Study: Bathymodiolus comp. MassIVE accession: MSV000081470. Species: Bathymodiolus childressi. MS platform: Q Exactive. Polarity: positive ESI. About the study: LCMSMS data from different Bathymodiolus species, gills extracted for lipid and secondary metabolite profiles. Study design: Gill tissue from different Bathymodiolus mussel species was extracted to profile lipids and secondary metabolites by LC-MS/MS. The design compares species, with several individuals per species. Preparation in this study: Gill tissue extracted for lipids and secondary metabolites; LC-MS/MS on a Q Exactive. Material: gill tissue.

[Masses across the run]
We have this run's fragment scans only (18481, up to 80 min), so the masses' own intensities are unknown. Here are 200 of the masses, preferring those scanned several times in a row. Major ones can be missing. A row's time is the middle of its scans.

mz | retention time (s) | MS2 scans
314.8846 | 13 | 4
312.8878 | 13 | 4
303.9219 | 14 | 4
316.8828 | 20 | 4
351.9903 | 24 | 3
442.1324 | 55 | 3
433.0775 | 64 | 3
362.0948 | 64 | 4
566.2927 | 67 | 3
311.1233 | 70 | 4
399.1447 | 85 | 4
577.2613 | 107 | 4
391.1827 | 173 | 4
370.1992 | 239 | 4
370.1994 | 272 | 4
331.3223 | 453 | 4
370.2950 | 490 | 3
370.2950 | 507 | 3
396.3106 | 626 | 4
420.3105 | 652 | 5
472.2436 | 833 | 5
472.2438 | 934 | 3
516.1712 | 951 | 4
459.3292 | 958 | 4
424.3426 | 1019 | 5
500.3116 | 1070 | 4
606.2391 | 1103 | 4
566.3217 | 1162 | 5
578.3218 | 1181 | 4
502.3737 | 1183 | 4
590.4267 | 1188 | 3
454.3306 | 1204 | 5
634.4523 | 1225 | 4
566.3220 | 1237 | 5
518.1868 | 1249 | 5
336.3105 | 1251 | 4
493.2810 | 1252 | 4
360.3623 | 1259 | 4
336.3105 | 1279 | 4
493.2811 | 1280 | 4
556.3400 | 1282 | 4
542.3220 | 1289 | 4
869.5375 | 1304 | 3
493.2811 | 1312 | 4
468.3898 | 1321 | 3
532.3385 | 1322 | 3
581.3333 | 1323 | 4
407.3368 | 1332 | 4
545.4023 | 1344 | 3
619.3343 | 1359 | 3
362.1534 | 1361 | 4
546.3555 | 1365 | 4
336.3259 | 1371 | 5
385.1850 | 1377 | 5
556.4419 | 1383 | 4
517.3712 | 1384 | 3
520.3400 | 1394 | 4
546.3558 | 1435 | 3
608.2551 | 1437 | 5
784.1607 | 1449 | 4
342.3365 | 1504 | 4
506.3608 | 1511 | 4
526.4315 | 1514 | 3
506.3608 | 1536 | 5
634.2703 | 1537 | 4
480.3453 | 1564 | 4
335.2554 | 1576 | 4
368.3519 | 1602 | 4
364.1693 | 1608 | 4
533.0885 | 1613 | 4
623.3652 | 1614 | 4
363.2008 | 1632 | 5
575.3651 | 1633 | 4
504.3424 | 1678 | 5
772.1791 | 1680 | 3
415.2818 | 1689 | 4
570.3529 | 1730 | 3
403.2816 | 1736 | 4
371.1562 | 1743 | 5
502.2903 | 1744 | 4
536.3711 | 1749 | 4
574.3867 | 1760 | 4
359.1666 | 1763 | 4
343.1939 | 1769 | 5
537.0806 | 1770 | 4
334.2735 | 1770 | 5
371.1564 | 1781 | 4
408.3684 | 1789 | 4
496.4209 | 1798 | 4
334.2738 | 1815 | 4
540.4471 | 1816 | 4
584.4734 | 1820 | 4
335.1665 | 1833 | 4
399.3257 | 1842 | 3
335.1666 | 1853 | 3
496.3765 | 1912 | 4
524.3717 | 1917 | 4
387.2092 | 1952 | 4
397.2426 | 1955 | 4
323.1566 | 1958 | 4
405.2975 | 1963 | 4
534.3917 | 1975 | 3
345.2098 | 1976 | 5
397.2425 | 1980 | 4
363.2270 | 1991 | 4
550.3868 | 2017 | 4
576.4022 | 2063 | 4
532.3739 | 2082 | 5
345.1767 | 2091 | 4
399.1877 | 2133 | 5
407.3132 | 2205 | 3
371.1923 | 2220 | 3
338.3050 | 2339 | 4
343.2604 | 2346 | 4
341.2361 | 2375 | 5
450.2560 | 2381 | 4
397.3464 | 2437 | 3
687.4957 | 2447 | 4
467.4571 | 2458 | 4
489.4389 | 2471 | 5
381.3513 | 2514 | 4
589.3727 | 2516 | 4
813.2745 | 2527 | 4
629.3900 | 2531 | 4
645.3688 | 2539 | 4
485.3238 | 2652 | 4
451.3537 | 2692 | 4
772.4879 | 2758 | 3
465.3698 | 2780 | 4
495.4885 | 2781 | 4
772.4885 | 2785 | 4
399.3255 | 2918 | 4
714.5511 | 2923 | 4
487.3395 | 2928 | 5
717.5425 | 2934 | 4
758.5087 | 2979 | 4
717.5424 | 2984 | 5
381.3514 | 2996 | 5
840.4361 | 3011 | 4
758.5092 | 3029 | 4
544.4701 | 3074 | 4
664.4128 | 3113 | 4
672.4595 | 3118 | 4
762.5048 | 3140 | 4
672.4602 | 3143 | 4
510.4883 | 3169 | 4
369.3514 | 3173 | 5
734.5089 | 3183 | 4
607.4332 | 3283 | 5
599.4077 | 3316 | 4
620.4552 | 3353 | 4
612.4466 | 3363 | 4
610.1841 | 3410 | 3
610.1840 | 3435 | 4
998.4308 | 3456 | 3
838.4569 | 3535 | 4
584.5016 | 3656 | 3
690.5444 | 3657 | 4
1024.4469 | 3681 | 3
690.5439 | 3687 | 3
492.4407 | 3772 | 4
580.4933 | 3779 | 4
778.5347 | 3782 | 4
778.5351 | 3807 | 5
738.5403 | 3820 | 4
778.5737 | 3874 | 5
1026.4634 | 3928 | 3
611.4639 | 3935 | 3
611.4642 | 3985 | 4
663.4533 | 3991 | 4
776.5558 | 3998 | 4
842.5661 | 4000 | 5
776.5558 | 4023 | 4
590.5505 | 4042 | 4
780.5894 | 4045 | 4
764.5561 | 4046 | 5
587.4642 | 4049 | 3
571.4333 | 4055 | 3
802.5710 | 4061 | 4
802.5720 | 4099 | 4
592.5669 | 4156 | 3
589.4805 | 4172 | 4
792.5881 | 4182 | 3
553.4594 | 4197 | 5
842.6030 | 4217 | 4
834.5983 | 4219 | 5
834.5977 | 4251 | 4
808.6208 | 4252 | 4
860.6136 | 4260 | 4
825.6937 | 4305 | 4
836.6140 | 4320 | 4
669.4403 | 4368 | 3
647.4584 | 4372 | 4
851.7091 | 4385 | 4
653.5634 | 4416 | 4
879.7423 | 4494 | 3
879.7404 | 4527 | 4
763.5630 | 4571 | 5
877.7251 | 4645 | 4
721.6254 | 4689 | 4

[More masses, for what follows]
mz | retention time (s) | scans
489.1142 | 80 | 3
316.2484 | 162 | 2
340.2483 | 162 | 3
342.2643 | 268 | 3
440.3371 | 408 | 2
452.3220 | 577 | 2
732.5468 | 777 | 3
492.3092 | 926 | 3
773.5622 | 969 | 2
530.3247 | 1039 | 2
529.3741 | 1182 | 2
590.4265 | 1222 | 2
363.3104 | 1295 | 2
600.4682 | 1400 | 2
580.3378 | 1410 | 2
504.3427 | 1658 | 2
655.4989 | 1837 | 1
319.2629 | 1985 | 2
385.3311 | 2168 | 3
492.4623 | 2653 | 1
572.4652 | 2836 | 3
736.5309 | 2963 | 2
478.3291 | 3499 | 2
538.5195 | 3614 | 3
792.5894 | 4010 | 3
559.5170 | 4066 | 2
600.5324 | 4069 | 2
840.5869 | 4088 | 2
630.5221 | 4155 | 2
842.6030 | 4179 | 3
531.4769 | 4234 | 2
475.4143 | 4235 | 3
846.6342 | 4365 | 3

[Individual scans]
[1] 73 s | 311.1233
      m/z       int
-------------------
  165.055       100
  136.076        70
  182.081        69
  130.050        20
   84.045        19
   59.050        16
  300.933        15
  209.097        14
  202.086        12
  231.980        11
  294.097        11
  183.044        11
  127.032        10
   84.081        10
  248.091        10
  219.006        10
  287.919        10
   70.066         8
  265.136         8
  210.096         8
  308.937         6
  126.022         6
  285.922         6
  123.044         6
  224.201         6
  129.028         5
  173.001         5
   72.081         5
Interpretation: Likely Glutamyltyrosine, NC(CCC(=O)NC(Cc1ccc(O)cc1)C(=O)O)C(=O)O or a close isomer (C14H18N2O6, [M+H]+). Likely class: Carboxylic acids and derivatives.
Peaks:
  m/z 59.050 C3H7O+
  m/z 70.066 C4H8N+
  m/z 72.081 C4H10N+
  m/z 84.045 C4H6NO+
  m/z 84.081 C5H10N+
  m/z 123.044 C7H7O2+ (loss of C7H12N2O4)
  m/z 130.050 C5H8NO3+ (loss of C9H11NO3)
  m/z 136.076 C8H10NO+ (loss of C6H9NO5)
  m/z 165.055 C9H9O3+ (loss of C5H10N2O3)
  m/z 182.081 C9H12NO3+ (loss of C5H7NO3)
  m/z 202.086 C12H12NO2+ (loss of C2H7NO4)
  m/z 294.097 C14H16NO6+ (loss of NH3)
Possible structures for C14H18N2O6 [M+H]+ (probability):
  0.33 Glutamyltyrosine, NC(CCC(=O)NC(Cc1ccc(O)cc1)C(=O)O)C(=O)O
  0.10 NC(=O)CCC(NC(Cc1ccc(O)cc1)C(=O)O)C(=O)O
  0.57 none of these

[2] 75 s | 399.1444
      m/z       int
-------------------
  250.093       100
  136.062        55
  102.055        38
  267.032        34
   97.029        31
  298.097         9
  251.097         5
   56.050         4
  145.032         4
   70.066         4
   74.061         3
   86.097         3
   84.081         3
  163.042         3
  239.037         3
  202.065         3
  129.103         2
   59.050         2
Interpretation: Neutral formula C15H22N6O5S ([M+H]+); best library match S-adenosyl-L-methionine, SMILES C[S+](CCC(N)C(=O)[O-])CC1OC(n2cnc3c(N)ncnc32)C(O)C1O. (Nucleosides, nucleotides, and analogues > 5-deoxyribonucleosides).
Peaks:
  m/z 56.050 C3H6N+
  m/z 74.061 C3H8NO+
  m/z 97.029 C5H5O2+
  m/z 102.055 C4H8NO2+
  m/z 145.032 C6H9O2S+
  m/z 250.093 C10H12N5O3+ (loss of C5H11NO2S)
  m/z 298.097 C11H16N5O3S+ (loss of C4H7NO2)

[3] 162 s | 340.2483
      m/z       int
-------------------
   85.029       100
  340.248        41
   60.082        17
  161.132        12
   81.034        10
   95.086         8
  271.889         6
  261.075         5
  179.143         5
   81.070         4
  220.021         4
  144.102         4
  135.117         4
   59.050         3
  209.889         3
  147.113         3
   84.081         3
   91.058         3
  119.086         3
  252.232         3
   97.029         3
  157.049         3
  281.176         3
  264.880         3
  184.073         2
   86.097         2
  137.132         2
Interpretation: CAR 12:2, C19H33NO4, [M+H]+; acylcarnitine by its class-specific fragments.
Peaks:
  m/z 60.082 C3H10N+
  m/z 81.034 C5H5O+
  m/z 81.070 C6H9+
  m/z 85.029 C4H5O2+
  m/z 95.086 C7H11+
  m/z 161.132 C12H17+ (loss of C7H17NO4)
  m/z 179.143 C12H19O+ (loss of C7H15NO3)
  m/z 340.248 C19H34NO4+ (precursor)

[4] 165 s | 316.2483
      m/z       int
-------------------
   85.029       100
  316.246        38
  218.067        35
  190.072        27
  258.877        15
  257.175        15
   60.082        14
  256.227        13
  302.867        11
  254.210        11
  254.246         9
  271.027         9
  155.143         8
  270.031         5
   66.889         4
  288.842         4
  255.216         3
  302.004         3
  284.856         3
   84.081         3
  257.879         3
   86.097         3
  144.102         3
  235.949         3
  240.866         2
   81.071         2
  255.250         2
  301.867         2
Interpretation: Fragments are those of a acylcarnitine. Mass fits CAR 10:0, C17H33NO4, as [M+H]+.
Peaks:
  m/z 60.082 C3H10N+
  m/z 85.029 C4H5O2+
  m/z 155.143 C10H19O+ (loss of C7H15NO3)
  m/z 256.227 C15H30NO2+ (loss of C2H4O2)
  m/z 316.246 C17H34NO4+ (precursor)

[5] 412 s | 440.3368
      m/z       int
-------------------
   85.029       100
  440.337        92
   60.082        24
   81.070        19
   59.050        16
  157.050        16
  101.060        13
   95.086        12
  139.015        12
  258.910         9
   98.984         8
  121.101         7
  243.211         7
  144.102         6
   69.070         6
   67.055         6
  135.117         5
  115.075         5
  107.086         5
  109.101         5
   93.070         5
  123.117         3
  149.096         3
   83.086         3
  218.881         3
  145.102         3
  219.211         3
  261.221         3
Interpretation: Level 3: CAR 18:2;O | C25H45NO5 | [M+H]+.
Peaks:
  m/z 59.050 C3H7O+
  m/z 60.082 C3H10N+
  m/z 67.055 C5H7+
  m/z 69.070 C5H9+
  m/z 81.070 C6H9+
  m/z 85.029 C4H5O2+
  m/z 93.070 C7H9+
  m/z 95.086 C7H11+
  m/z 101.060 C5H9O2+
  m/z 107.086 C8H11+
  m/z 109.101 C8H13+
  m/z 115.075 C6H11O2+
  m/z 121.101 C9H13+
  m/z 135.117 C10H15+
  m/z 144.102 C7H14NO2+
  m/z 157.050 C7H9O4+
  m/z 440.337 C25H46NO5+ (precursor)

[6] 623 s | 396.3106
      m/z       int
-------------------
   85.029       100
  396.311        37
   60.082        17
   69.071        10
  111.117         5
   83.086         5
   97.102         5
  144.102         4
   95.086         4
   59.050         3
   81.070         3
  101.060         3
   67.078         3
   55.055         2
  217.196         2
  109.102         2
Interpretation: acylcarnitine; CAR 16:2; C23H41NO4; [M+H]+.
Peaks:
  m/z 60.082 C3H10N+
  m/z 69.071 C5H9+
  m/z 83.086 C6H11+
  m/z 85.029 C4H5O2+
  m/z 97.102 C7H13+
  m/z 111.117 C8H15+
  m/z 396.311 C23H42NO4+ (precursor)

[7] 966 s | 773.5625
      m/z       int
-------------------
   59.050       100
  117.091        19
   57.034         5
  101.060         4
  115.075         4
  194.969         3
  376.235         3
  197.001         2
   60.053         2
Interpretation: [M+H]+ of C39H80O14, probably CC(O)COC(C)COC(C)COC(C)COC(C)COC(C)COC(C)COC(C)COC(C)COC(C)COC(C)COC(C)COC(C)CO. Likely class: Organooxygen compounds.
Peaks:
  m/z 57.034 C3H5O+
  m/z 59.050 C3H7O+
  m/z 101.060 C5H9O2+
  m/z 117.091 C6H13O2+
Possible structures for C39H80O14 [M+H]+ (probability):
  0.77 CC(O)COC(C)COC(C)COC(C)COC(C)COC(C)COC(C)COC(C)COC(C)COC(C)COC(C)COC(C)COC(C)CO
  0.23 none of these

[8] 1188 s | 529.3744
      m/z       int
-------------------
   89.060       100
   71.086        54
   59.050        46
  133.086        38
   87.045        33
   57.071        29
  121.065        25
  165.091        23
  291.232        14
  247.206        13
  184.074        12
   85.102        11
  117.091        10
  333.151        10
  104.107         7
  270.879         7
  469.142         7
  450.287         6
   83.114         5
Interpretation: [M+H]+ of C29H52O8; a weak lead is CCCCCCCCCc1ccc(OCCOCCOCCOCCOCCOCCOCCO)cc1 or something close to it. Likely class: Phenol ethers.
Peaks:
  m/z 57.071 C4H9+
  m/z 59.050 C3H7O+
  m/z 71.086 C5H11+
  m/z 85.102 C6H13+
  m/z 87.045 C4H7O2+
  m/z 117.091 C6H13O2+
  m/z 121.065 C8H9O+
  m/z 165.091 C10H13O2+
  m/z 247.206 C17H27O+
  m/z 291.232 C19H31O2+
Possible structures for C29H52O8 [M+H]+ (probability):
  0.43 CCCCCCCCCc1ccc(OCCOCCOCCOCCOCCOCCOCCO)cc1
  0.05 CCCCCCC(C)(C)c1ccc(OCCOCCOCCOCCOCCOCCOCCO)cc1
  0.03 CCCCCCCCCc1ccccc1OCCOCCOCCOCCOCCOCCOCCO
  0.49 none of these

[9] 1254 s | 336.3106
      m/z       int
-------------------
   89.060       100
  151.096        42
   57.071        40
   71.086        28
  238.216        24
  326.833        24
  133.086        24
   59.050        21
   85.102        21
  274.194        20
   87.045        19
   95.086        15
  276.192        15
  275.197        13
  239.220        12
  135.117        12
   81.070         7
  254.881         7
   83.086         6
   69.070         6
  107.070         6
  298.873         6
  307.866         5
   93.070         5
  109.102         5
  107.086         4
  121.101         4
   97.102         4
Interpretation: Likely Triethylene Glycol Monododecyl Ether, CCCCCCCCCCCCOCCOCCOCCO or a close isomer (C18H38O4, [M+NH4]+). Likely class: Organooxygen compounds.
Peaks:
  m/z 57.071 C4H9+
  m/z 59.050 C3H7O+
  m/z 69.070 C5H9+
  m/z 71.086 C5H11+
  m/z 81.070 C6H9+
  m/z 83.086 C6H11+
  m/z 85.102 C6H13+
  m/z 87.045 C4H7O2+
  m/z 93.070 C7H9+
  m/z 95.086 C7H11+
  m/z 97.102 C7H13+
  m/z 107.070 C4H11O3+
  m/z 107.086 C8H11+
  m/z 109.102 C8H13+
  m/z 121.101 C9H13+
  m/z 135.117 C10H15+
  m/z 151.096 C6H15O4+ (loss of C12H27N)
Possible structures for C18H38O4 [M+NH4]+ (probability):
  0.43 Triethylene Glycol Monododecyl Ether, CCCCCCCCCCCCOCCOCCOCCO
  0.57 none of these

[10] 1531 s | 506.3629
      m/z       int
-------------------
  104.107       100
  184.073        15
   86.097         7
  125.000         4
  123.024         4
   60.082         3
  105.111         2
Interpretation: Likely the lipid LPC O-18:2 (C26H52NO6P, [M+H]+).
Peaks:
  m/z 86.097 C5H12N+
  m/z 104.107 C5H14NO+
  m/z 184.073 C5H15NO4P+

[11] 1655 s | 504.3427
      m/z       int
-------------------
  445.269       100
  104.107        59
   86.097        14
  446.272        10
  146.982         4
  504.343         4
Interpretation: Tentatively the lipid LPC O-16:0 (C24H52NO6P, [M+Na]+).
Peaks:
  m/z 86.097 C5H12N+
  m/z 104.107 C5H14NO+
  m/z 146.982 C2H5NaO4P+
  m/z 445.269 C21H43NaO6P+ (loss of C3H9N)
  m/z 504.343 C24H52NNaO6P+ (precursor)

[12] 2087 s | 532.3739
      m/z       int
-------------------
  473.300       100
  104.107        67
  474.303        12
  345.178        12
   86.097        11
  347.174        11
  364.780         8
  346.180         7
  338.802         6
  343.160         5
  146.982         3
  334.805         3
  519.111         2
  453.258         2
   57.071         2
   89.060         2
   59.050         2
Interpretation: Tentatively the lipid LPC O-18:0 (C26H56NO6P, [M+Na]+).
Peaks:
  m/z 86.097 C5H12N+
  m/z 104.107 C5H14NO+
  m/z 473.300 C23H47NaO6P+ (loss of C3H9N)

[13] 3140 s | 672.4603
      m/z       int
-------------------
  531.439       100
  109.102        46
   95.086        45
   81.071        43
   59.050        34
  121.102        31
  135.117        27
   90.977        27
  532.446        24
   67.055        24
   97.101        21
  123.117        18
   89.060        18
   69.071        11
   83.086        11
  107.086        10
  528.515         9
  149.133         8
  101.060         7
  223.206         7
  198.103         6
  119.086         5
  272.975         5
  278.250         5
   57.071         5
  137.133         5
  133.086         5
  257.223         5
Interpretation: Lipid: PE 31:3 (C36H66NO8P, [M+H]+). Only the total of carbons and double bonds is known.
Peaks:
  m/z 57.071 C4H9+
  m/z 59.050 C3H7O+
  m/z 67.055 C5H7+
  m/z 69.071 C5H9+
  m/z 81.071 C6H9+
  m/z 83.086 C6H11+
  m/z 95.086 C7H11+
  m/z 97.101 C7H13+
  m/z 101.060 C5H9O2+
  m/z 107.086 C8H11+
  m/z 109.102 C8H13+
  m/z 119.086 C9H11+
  m/z 121.102 C9H13+
  m/z 123.117 C9H15+
  m/z 135.117 C10H15+
  m/z 137.133 C10H17+
  m/z 149.133 C11H17+
  m/z 223.206 C15H27O+

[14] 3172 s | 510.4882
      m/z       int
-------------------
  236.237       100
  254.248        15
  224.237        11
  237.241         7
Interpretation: Likely the lipid Cer 32:1;O2 (C32H63NO3, [M+H]+).
Peaks:
  m/z 224.237 C15H30N+
  m/z 236.237 C16H30N+
  m/z 254.248 C16H32NO+

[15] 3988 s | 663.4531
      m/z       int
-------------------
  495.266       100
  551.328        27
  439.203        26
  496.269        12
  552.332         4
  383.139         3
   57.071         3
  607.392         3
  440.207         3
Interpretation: [M+H]+ of C42H63O4P, probably Tris(2,4-di-tert-butylphenyl)phosphate, CC(C)(C)c1ccc(OP(=O)(Oc2ccc(C(C)(C)C)cc2C(C)(C)C)Oc2ccc(C(C)(C)C)cc2C(C)(C)C)c(C(C)(C)C)c1.

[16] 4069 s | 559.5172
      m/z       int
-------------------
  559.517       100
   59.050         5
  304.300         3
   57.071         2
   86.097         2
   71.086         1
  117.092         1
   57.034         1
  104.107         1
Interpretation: [M+Na]+ of C34H68N2O2; a weak lead is N-[2-(hexadecanoylamino)ethyl]hexadecanamide, CCCCCCCCCCCCCCCC(=O)NCCNC(=O)CCCCCCCCCCCCCCC or something close to it. Another ion of the same compound would help confirm this.
Peaks:
  m/z 57.034 C3H5O+
  m/z 57.071 C4H9+
  m/z 59.050 C3H7O+
  m/z 71.086 C5H11+
  m/z 86.097 C5H12N+
  m/z 104.107 C5H14NO+
  m/z 117.092 C6H13O2+
  m/z 304.300 C21H38N+
  m/z 559.517 C34H68N2NaO2+ (precursor)

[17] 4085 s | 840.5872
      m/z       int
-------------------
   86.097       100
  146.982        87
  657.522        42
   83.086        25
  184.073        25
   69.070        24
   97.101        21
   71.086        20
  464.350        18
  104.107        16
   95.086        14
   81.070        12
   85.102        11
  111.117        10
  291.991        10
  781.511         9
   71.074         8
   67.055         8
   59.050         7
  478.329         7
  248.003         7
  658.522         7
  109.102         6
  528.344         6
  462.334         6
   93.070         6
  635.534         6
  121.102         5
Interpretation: Likely the lipid PC O-40:7 (C48H84NO7P, [M+Na]+).
Peaks:
  m/z 59.050 C3H7O+
  m/z 67.055 C5H7+
  m/z 69.070 C5H9+
  m/z 71.086 C5H11+
  m/z 81.070 C6H9+
  m/z 83.086 C6H11+
  m/z 85.102 C6H13+
  m/z 86.097 C5H12N+
  m/z 93.070 C7H9+
  m/z 95.086 C7H11+
  m/z 97.101 C7H13+
  m/z 104.107 C5H14NO+
  m/z 109.102 C8H13+
  m/z 111.117 C8H15+
  m/z 121.102 C9H13+
  m/z 146.982 C2H5NaO4P+
  m/z 462.334 C22H50NNaO5P+
  m/z 478.329 C22H50NNaO6P+
  m/z 528.344 C26H52NNaO6P+

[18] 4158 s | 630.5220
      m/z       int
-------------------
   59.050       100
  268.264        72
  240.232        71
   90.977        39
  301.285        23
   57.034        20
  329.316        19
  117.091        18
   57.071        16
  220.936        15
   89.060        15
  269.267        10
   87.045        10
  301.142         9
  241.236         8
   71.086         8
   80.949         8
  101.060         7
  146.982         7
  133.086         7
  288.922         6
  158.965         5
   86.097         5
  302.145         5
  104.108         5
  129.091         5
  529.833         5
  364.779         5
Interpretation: Likely the lipid Cer 38:2;O2 (C38H73NO3, [M+K]+). Another ion of the same compound would help confirm this.
Peaks:
  m/z 57.034 C3H5O+
  m/z 57.071 C4H9+
  m/z 59.050 C3H7O+
  m/z 71.086 C5H11+
  m/z 86.097 C5H12N+
  m/z 87.045 C4H7O2+
  m/z 101.060 C5H9O2+
  m/z 104.108 C5H14NO+
  m/z 117.091 C6H13O2+
  m/z 129.091 C7H13O2+
  m/z 268.264 C17H34NO+

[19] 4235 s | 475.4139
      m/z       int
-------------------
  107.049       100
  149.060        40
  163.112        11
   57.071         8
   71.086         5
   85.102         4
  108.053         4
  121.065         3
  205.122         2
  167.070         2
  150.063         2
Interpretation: Likely octadecyl 3-(3-tert-butyl-4-hydroxyphenyl)propanoate, CCCCCCCCCCCCCCCCCCOC(=O)CCc1ccc(O)c(C(C)(C)C)c1 or a close isomer (C31H54O3, [M+H]+). Likely class: Fatty Acyls.
Peaks:
  m/z 57.071 C4H9+
  m/z 71.086 C5H11+
  m/z 107.049 C7H7O+
  m/z 149.060 C9H9O2+
  m/z 163.112 C11H15O+

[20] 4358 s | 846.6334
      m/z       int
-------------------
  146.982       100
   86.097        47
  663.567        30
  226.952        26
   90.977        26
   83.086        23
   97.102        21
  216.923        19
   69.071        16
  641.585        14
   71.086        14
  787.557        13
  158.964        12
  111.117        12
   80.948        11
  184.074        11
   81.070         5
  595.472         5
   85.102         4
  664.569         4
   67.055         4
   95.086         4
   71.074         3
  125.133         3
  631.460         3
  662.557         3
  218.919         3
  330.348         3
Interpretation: Likely the lipid PC O-40:4 (C48H90NO7P, [M+Na]+). Another ion of the same compound would help confirm this.
Peaks:
  m/z 69.071 C5H9+
  m/z 71.086 C5H11+
  m/z 81.070 C6H9+
  m/z 83.086 C6H11+
  m/z 85.102 C6H13+
  m/z 86.097 C5H12N+
  m/z 97.102 C7H13+
  m/z 111.117 C8H15+
  m/z 146.982 C2H5NaO4P+
  m/z 641.585 C41H78NaO3+

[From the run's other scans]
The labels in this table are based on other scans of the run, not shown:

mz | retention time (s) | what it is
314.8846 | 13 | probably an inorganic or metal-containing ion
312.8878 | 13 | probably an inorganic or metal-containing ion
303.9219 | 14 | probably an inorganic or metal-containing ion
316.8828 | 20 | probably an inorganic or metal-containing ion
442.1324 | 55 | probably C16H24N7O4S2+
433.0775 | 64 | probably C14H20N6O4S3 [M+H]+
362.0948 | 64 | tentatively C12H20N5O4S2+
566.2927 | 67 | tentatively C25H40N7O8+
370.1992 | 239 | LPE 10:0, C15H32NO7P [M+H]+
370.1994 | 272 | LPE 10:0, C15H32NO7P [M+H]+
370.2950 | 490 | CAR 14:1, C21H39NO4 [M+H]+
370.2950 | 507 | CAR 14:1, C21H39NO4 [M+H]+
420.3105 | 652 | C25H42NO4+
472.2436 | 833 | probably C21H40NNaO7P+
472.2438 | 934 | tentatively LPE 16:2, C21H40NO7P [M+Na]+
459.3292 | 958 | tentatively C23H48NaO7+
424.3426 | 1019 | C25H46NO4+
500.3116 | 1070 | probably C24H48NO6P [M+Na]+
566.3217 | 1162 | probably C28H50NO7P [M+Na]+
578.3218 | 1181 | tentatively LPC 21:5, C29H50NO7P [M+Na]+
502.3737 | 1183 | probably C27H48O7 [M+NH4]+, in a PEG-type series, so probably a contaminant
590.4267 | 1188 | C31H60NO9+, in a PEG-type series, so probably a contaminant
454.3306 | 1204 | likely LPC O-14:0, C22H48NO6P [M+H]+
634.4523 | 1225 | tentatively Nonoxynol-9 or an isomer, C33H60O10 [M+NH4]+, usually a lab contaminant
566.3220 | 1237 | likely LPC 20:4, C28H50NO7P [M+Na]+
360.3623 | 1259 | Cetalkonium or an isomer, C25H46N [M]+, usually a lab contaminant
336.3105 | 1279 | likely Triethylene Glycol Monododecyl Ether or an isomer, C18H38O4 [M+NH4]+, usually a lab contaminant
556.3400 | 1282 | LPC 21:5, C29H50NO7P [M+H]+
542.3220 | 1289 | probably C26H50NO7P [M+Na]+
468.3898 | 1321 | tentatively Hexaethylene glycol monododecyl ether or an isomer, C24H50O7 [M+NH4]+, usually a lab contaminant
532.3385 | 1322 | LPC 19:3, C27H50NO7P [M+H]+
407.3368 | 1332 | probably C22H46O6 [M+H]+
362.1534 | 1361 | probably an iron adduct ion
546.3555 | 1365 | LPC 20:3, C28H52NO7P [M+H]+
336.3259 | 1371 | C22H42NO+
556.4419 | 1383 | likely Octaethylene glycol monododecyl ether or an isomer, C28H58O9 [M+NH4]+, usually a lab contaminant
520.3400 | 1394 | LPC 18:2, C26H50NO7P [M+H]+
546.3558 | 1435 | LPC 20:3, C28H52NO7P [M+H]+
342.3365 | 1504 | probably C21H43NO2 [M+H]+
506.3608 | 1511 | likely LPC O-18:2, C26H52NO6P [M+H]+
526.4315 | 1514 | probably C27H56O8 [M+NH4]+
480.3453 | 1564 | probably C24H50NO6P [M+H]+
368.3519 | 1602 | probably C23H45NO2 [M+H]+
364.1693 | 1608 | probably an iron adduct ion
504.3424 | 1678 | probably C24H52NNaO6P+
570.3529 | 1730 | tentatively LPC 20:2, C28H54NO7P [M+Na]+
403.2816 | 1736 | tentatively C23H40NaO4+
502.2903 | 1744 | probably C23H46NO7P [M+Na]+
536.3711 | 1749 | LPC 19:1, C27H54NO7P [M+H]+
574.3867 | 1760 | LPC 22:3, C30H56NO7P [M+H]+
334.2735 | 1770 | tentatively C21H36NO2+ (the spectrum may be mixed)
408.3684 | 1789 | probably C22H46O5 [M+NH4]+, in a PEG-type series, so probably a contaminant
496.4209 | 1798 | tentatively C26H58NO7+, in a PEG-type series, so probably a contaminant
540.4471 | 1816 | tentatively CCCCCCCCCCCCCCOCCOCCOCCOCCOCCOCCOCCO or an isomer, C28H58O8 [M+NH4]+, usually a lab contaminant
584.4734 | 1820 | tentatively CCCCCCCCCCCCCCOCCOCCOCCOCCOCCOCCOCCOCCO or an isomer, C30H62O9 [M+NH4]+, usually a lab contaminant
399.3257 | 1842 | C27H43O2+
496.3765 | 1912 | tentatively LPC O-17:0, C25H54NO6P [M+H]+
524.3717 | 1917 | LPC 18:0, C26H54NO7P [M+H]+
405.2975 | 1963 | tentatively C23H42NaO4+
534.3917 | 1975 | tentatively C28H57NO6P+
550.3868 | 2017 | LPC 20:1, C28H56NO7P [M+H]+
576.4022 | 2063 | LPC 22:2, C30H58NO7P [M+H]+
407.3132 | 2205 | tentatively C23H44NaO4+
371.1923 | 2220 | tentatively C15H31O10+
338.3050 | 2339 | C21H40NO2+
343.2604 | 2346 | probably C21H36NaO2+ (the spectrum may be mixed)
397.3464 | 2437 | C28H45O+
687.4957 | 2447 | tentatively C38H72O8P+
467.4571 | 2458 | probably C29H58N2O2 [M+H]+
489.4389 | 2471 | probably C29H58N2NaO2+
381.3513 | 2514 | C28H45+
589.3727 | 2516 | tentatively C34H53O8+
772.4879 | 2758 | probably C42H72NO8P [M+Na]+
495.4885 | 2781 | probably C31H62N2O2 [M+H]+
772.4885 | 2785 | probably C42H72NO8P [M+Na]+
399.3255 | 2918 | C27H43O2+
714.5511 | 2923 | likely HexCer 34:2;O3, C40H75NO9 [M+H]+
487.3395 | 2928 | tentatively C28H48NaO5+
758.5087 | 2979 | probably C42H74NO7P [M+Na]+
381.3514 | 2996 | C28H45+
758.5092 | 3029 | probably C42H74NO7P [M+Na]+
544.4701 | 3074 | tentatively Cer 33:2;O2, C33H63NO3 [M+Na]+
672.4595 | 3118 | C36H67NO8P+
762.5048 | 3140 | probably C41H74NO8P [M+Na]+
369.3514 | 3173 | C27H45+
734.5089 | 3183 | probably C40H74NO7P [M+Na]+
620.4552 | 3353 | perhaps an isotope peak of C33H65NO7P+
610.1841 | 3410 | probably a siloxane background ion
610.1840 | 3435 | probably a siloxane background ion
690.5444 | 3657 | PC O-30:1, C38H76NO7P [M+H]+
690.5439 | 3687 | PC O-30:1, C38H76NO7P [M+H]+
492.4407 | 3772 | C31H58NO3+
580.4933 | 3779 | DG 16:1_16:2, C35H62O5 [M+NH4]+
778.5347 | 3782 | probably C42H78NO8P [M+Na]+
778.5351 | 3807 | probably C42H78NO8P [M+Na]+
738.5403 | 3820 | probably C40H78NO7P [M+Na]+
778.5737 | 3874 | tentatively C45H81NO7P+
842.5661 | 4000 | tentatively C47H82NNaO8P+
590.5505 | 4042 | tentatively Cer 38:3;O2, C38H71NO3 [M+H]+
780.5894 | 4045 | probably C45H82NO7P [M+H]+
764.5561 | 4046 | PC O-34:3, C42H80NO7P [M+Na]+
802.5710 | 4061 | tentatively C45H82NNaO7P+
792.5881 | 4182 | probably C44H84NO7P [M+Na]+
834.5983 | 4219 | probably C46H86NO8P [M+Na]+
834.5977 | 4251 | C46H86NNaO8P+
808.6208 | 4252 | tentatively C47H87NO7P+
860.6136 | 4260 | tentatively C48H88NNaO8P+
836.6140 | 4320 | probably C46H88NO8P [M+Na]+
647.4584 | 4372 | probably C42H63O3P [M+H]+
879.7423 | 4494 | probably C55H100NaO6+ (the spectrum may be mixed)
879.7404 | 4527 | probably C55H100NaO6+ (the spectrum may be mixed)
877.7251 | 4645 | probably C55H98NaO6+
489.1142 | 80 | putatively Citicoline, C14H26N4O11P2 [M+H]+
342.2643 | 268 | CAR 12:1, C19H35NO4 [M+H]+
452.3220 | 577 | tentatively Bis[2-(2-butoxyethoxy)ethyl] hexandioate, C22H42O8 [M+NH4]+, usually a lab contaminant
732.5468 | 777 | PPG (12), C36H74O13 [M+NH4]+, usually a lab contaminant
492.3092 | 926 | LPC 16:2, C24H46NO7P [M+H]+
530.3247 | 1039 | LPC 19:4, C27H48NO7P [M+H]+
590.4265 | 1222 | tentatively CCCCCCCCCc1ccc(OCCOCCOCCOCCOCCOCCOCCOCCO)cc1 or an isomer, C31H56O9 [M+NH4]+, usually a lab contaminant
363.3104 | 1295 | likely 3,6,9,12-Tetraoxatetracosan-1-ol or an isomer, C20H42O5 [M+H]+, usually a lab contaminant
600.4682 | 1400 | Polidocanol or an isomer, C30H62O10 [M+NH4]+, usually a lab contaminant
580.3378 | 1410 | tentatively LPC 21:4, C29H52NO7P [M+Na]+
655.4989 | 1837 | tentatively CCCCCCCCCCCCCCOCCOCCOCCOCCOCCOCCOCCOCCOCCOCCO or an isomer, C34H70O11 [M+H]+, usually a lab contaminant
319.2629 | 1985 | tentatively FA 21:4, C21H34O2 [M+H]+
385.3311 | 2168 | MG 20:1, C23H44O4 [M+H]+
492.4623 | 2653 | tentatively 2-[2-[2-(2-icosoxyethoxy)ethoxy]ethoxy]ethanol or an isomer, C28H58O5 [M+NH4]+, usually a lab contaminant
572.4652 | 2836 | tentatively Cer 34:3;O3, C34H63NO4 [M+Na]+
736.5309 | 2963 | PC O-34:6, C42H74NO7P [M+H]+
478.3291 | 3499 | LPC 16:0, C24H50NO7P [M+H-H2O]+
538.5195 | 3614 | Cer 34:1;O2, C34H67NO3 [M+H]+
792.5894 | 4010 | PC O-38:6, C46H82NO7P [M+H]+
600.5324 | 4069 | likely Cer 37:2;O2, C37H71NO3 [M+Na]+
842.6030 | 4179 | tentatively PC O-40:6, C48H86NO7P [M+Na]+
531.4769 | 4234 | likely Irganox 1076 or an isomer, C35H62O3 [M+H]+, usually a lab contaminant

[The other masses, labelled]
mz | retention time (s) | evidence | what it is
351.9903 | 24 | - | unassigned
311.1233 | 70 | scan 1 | likely Glutamyltyrosine or an isomer, C14H18N2O6 [M+H]+
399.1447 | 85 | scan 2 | putatively S-adenosyl-L-methionine, C15H22N6O5S [M+H]+
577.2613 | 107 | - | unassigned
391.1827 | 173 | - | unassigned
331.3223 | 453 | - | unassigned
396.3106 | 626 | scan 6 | CAR 16:2, C23H41NO4 [M+H]+
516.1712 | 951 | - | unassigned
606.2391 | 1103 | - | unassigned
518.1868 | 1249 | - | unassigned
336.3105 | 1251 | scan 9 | likely Triethylene Glycol Monododecyl Ether or an isomer, C18H38O4 [M+NH4]+, usually a lab contaminant
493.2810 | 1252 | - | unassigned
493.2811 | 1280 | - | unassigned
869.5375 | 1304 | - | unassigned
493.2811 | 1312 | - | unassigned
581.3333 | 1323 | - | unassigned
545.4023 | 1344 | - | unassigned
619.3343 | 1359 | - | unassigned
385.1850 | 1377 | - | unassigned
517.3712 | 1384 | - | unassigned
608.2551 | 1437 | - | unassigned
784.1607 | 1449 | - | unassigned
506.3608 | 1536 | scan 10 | likely LPC O-18:2, C26H52NO6P [M+H]+
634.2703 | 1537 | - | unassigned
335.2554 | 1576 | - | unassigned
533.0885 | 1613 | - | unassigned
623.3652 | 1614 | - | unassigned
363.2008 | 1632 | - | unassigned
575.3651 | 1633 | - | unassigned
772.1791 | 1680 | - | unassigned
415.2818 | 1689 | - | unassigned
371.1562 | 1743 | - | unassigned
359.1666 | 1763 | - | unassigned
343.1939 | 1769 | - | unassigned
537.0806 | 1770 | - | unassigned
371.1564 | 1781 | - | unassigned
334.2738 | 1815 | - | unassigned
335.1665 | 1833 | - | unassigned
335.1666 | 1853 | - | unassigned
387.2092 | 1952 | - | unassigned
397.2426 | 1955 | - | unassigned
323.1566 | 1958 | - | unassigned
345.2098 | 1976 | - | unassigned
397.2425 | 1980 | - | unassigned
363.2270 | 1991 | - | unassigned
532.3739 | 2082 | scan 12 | tentatively LPC O-18:0, C26H56NO6P [M+Na]+
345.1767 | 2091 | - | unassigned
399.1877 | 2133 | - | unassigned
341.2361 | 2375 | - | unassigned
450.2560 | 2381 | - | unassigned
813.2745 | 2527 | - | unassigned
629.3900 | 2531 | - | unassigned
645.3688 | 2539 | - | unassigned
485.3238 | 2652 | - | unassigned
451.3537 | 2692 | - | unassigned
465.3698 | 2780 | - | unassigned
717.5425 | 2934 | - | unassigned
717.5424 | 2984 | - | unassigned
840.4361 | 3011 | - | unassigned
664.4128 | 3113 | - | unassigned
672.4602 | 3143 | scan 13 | PE 31:3, C36H66NO8P [M+H]+
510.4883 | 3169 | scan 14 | likely Cer 32:1;O2, C32H63NO3 [M+H]+
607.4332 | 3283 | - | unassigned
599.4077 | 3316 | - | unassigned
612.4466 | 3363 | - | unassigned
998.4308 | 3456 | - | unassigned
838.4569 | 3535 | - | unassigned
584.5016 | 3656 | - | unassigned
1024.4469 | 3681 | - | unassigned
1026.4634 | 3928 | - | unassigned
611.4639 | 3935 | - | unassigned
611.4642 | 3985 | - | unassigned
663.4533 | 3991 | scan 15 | likely Tris(2,4-di-tert-butylphenyl)phosphate, C42H63O4P [M+H]+, usually a lab contaminant
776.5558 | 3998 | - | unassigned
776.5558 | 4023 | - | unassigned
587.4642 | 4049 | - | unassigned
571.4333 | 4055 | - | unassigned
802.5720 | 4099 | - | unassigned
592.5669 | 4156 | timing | probably [M+H]+ of the molecule that gives 630.5221 (likely Cer 38:2;O2)
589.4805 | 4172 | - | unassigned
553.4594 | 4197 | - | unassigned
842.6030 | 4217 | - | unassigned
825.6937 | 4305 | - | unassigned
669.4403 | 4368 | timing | probably [M+Na]+ of the molecule that gives 647.4584 (C42H63O3P)
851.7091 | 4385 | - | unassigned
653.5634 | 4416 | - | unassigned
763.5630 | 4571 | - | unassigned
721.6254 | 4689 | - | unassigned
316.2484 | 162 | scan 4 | CAR 10:0, C17H33NO4 [M+H]+
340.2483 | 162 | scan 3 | CAR 12:2, C19H33NO4 [M+H]+
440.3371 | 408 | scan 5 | CAR 18:2;O, C25H45NO5 [M+H]+
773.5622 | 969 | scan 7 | likely CC(O)COC(C)COC(C)COC(C)COC(C)COC(C)COC(C)COC(C)COC(C)COC(C)COC(C)COC(C)COC(C)CO, C39H80O14 [M+H]+, usually a lab contaminant
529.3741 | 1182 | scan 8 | tentatively CCCCCCCCCc1ccc(OCCOCCOCCOCCOCCOCCOCCO)cc1 or an isomer, C29H52O8 [M+H]+, usually a lab contaminant
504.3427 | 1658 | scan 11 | tentatively LPC O-16:0, C24H52NO6P [M+Na]+
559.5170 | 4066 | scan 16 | tentatively N-[2-(hexadecanoylamino)ethyl]hexadecanamide or an isomer, C34H68N2O2 [M+Na]+, usually a lab contaminant
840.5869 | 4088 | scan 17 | likely PC O-40:7, C48H84NO7P [M+Na]+
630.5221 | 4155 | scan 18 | likely Cer 38:2;O2, C38H73NO3 [M+K]+
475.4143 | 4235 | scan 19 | likely octadecyl 3-(3-tert-butyl-4-hydroxyphenyl)propanoate or an isomer, C31H54O3 [M+H]+, usually a lab contaminant
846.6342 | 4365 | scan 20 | likely PC O-40:4, C48H90NO7P [M+Na]+

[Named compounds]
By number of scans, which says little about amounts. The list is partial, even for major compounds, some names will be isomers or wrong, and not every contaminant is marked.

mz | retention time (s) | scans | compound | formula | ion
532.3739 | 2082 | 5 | tentatively LPC O-18:0 | C26H56NO6P | [M+Na]+
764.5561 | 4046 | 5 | PC O-34:3 | C42H80NO7P | [M+Na]+
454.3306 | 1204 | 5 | likely LPC O-14:0 | C22H48NO6P | [M+H]+
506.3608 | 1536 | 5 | likely LPC O-18:2 | C26H52NO6P | [M+H]+
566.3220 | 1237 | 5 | likely LPC 20:4 | C28H50NO7P | [M+Na]+
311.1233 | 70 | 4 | likely Glutamyltyrosine or an isomer | C14H18N2O6 | [M+H]+
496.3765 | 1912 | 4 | tentatively LPC O-17:0 | C25H54NO6P | [M+H]+
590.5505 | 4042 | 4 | tentatively Cer 38:3;O2 | C38H71NO3 | [M+H]+
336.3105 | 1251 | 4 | likely Triethylene Glycol Monododecyl Ether or an isomer, usually a lab contaminant | C18H38O4 | [M+NH4]+
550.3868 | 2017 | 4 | LPC 20:1 | C28H56NO7P | [M+H]+
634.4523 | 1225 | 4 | tentatively Nonoxynol-9 or an isomer, usually a lab contaminant | C33H60O10 | [M+NH4]+
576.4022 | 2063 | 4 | LPC 22:2 | C30H58NO7P | [M+H]+
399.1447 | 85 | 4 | putatively S-adenosyl-L-methionine | C15H22N6O5S | [M+H]+
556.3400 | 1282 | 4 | LPC 21:5 | C29H50NO7P | [M+H]+
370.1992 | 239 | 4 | LPE 10:0 | C15H32NO7P | [M+H]+
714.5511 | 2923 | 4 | likely HexCer 34:2;O3 | C40H75NO9 | [M+H]+
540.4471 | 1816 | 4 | tentatively CCCCCCCCCCCCCCOCCOCCOCCOCCOCCOCCOCCO or an isomer, usually a lab contaminant | C28H58O8 | [M+NH4]+
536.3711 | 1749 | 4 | LPC 19:1 | C27H54NO7P | [M+H]+
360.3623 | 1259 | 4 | Cetalkonium or an isomer, usually a lab contaminant | C25H46N | [M]+
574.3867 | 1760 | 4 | LPC 22:3 | C30H56NO7P | [M+H]+
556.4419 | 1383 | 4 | likely Octaethylene glycol monododecyl ether or an isomer, usually a lab contaminant | C28H58O9 | [M+NH4]+
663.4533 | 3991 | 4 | likely Tris(2,4-di-tert-butylphenyl)phosphate, usually a lab contaminant | C42H63O4P | [M+H]+
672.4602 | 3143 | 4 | PE 31:3 | C36H66NO8P | [M+H]+
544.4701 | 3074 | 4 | tentatively Cer 33:2;O2 | C33H63NO3 | [M+Na]+
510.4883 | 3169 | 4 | likely Cer 32:1;O2 | C32H63NO3 | [M+H]+
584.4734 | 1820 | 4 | tentatively CCCCCCCCCCCCCCOCCOCCOCCOCCOCCOCCOCCOCCO or an isomer, usually a lab contaminant | C30H62O9 | [M+NH4]+
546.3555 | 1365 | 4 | LPC 20:3 | C28H52NO7P | [M+H]+
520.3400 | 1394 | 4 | LPC 18:2 | C26H50NO7P | [M+H]+
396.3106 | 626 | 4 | CAR 16:2 | C23H41NO4 | [M+H]+
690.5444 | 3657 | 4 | PC O-30:1 | C38H76NO7P | [M+H]+
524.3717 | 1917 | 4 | LPC 18:0 | C26H54NO7P | [M+H]+
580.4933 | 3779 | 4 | DG 16:1_16:2 | C35H62O5 | [M+NH4]+
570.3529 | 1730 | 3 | tentatively LPC 20:2 | C28H54NO7P | [M+Na]+
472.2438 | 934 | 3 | tentatively LPE 16:2 | C21H40NO7P | [M+Na]+
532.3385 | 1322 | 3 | LPC 19:3 | C27H50NO7P | [M+H]+
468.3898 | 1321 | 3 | tentatively Hexaethylene glycol monododecyl ether or an isomer, usually a lab contaminant | C24H50O7 | [M+NH4]+
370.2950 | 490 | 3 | CAR 14:1 | C21H39NO4 | [M+H]+
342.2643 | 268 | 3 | CAR 12:1 | C19H35NO4 | [M+H]+
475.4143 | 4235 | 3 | likely octadecyl 3-(3-tert-butyl-4-hydroxyphenyl)propanoate or an isomer, usually a lab contaminant | C31H54O3 | [M+H]+
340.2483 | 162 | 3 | CAR 12:2 | C19H33NO4 | [M+H]+
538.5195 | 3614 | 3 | Cer 34:1;O2 | C34H67NO3 | [M+H]+
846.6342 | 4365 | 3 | likely PC O-40:4 | C48H90NO7P | [M+Na]+
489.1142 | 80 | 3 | putatively Citicoline | C14H26N4O11P2 | [M+H]+
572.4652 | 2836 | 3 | tentatively Cer 34:3;O3 | C34H63NO4 | [M+Na]+
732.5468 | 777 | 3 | PPG (12), usually a lab contaminant | C36H74O13 | [M+NH4]+
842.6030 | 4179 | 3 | tentatively PC O-40:6 | C48H86NO7P | [M+Na]+
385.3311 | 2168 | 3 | MG 20:1 | C23H44O4 | [M+H]+
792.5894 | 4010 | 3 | PC O-38:6 | C46H82NO7P | [M+H]+
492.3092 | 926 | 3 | LPC 16:2 | C24H46NO7P | [M+H]+
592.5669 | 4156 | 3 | likely Cer 38:2;O2 | C38H73NO3 | probably [M+H]+
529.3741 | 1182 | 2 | tentatively CCCCCCCCCc1ccc(OCCOCCOCCOCCOCCOCCOCCO)cc1 or an isomer, usually a lab contaminant | C29H52O8 | [M+H]+
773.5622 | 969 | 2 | likely CC(O)COC(C)COC(C)COC(C)COC(C)COC(C)COC(C)COC(C)COC(C)COC(C)COC(C)COC(C)COC(C)CO, usually a lab contaminant | C39H80O14 | [M+H]+
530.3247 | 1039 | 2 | LPC 19:4 | C27H48NO7P | [M+H]+
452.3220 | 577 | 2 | tentatively Bis[2-(2-butoxyethoxy)ethyl] hexandioate, usually a lab contaminant | C22H42O8 | [M+NH4]+
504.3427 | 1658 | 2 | tentatively LPC O-16:0 | C24H52NO6P | [M+Na]+
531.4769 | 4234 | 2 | likely Irganox 1076 or an isomer, usually a lab contaminant | C35H62O3 | [M+H]+
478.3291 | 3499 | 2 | LPC 16:0 | C24H50NO7P | [M+H-H2O]+
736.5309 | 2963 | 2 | PC O-34:6 | C42H74NO7P | [M+H]+
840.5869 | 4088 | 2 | likely PC O-40:7 | C48H84NO7P | [M+Na]+
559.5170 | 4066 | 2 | tentatively N-[2-(hexadecanoylamino)ethyl]hexadecanamide or an isomer, usually a lab contaminant | C34H68N2O2 | [M+Na]+
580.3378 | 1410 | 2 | tentatively LPC 21:4 | C29H52NO7P | [M+Na]+
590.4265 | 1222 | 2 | tentatively CCCCCCCCCc1ccc(OCCOCCOCCOCCOCCOCCOCCOCCO)cc1 or an isomer, usually a lab contaminant | C31H56O9 | [M+NH4]+
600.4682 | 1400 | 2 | Polidocanol or an isomer, usually a lab contaminant | C30H62O10 | [M+NH4]+
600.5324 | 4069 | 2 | likely Cer 37:2;O2 | C37H71NO3 | [M+Na]+
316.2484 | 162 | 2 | CAR 10:0 | C17H33NO4 | [M+H]+
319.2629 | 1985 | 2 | tentatively FA 21:4 | C21H34O2 | [M+H]+
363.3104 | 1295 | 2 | likely 3,6,9,12-Tetraoxatetracosan-1-ol or an isomer, usually a lab contaminant | C20H42O5 | [M+H]+
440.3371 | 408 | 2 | CAR 18:2;O | C25H45NO5 | [M+H]+
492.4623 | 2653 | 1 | tentatively 2-[2-[2-(2-icosoxyethoxy)ethoxy]ethoxy]ethanol or an isomer, usually a lab contaminant | C28H58O5 | [M+NH4]+
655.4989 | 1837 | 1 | tentatively CCCCCCCCCCCCCCOCCOCCOCCOCCOCCOCCOCCOCCOCCOCCO or an isomer, usually a lab contaminant | C34H70O11 | [M+H]+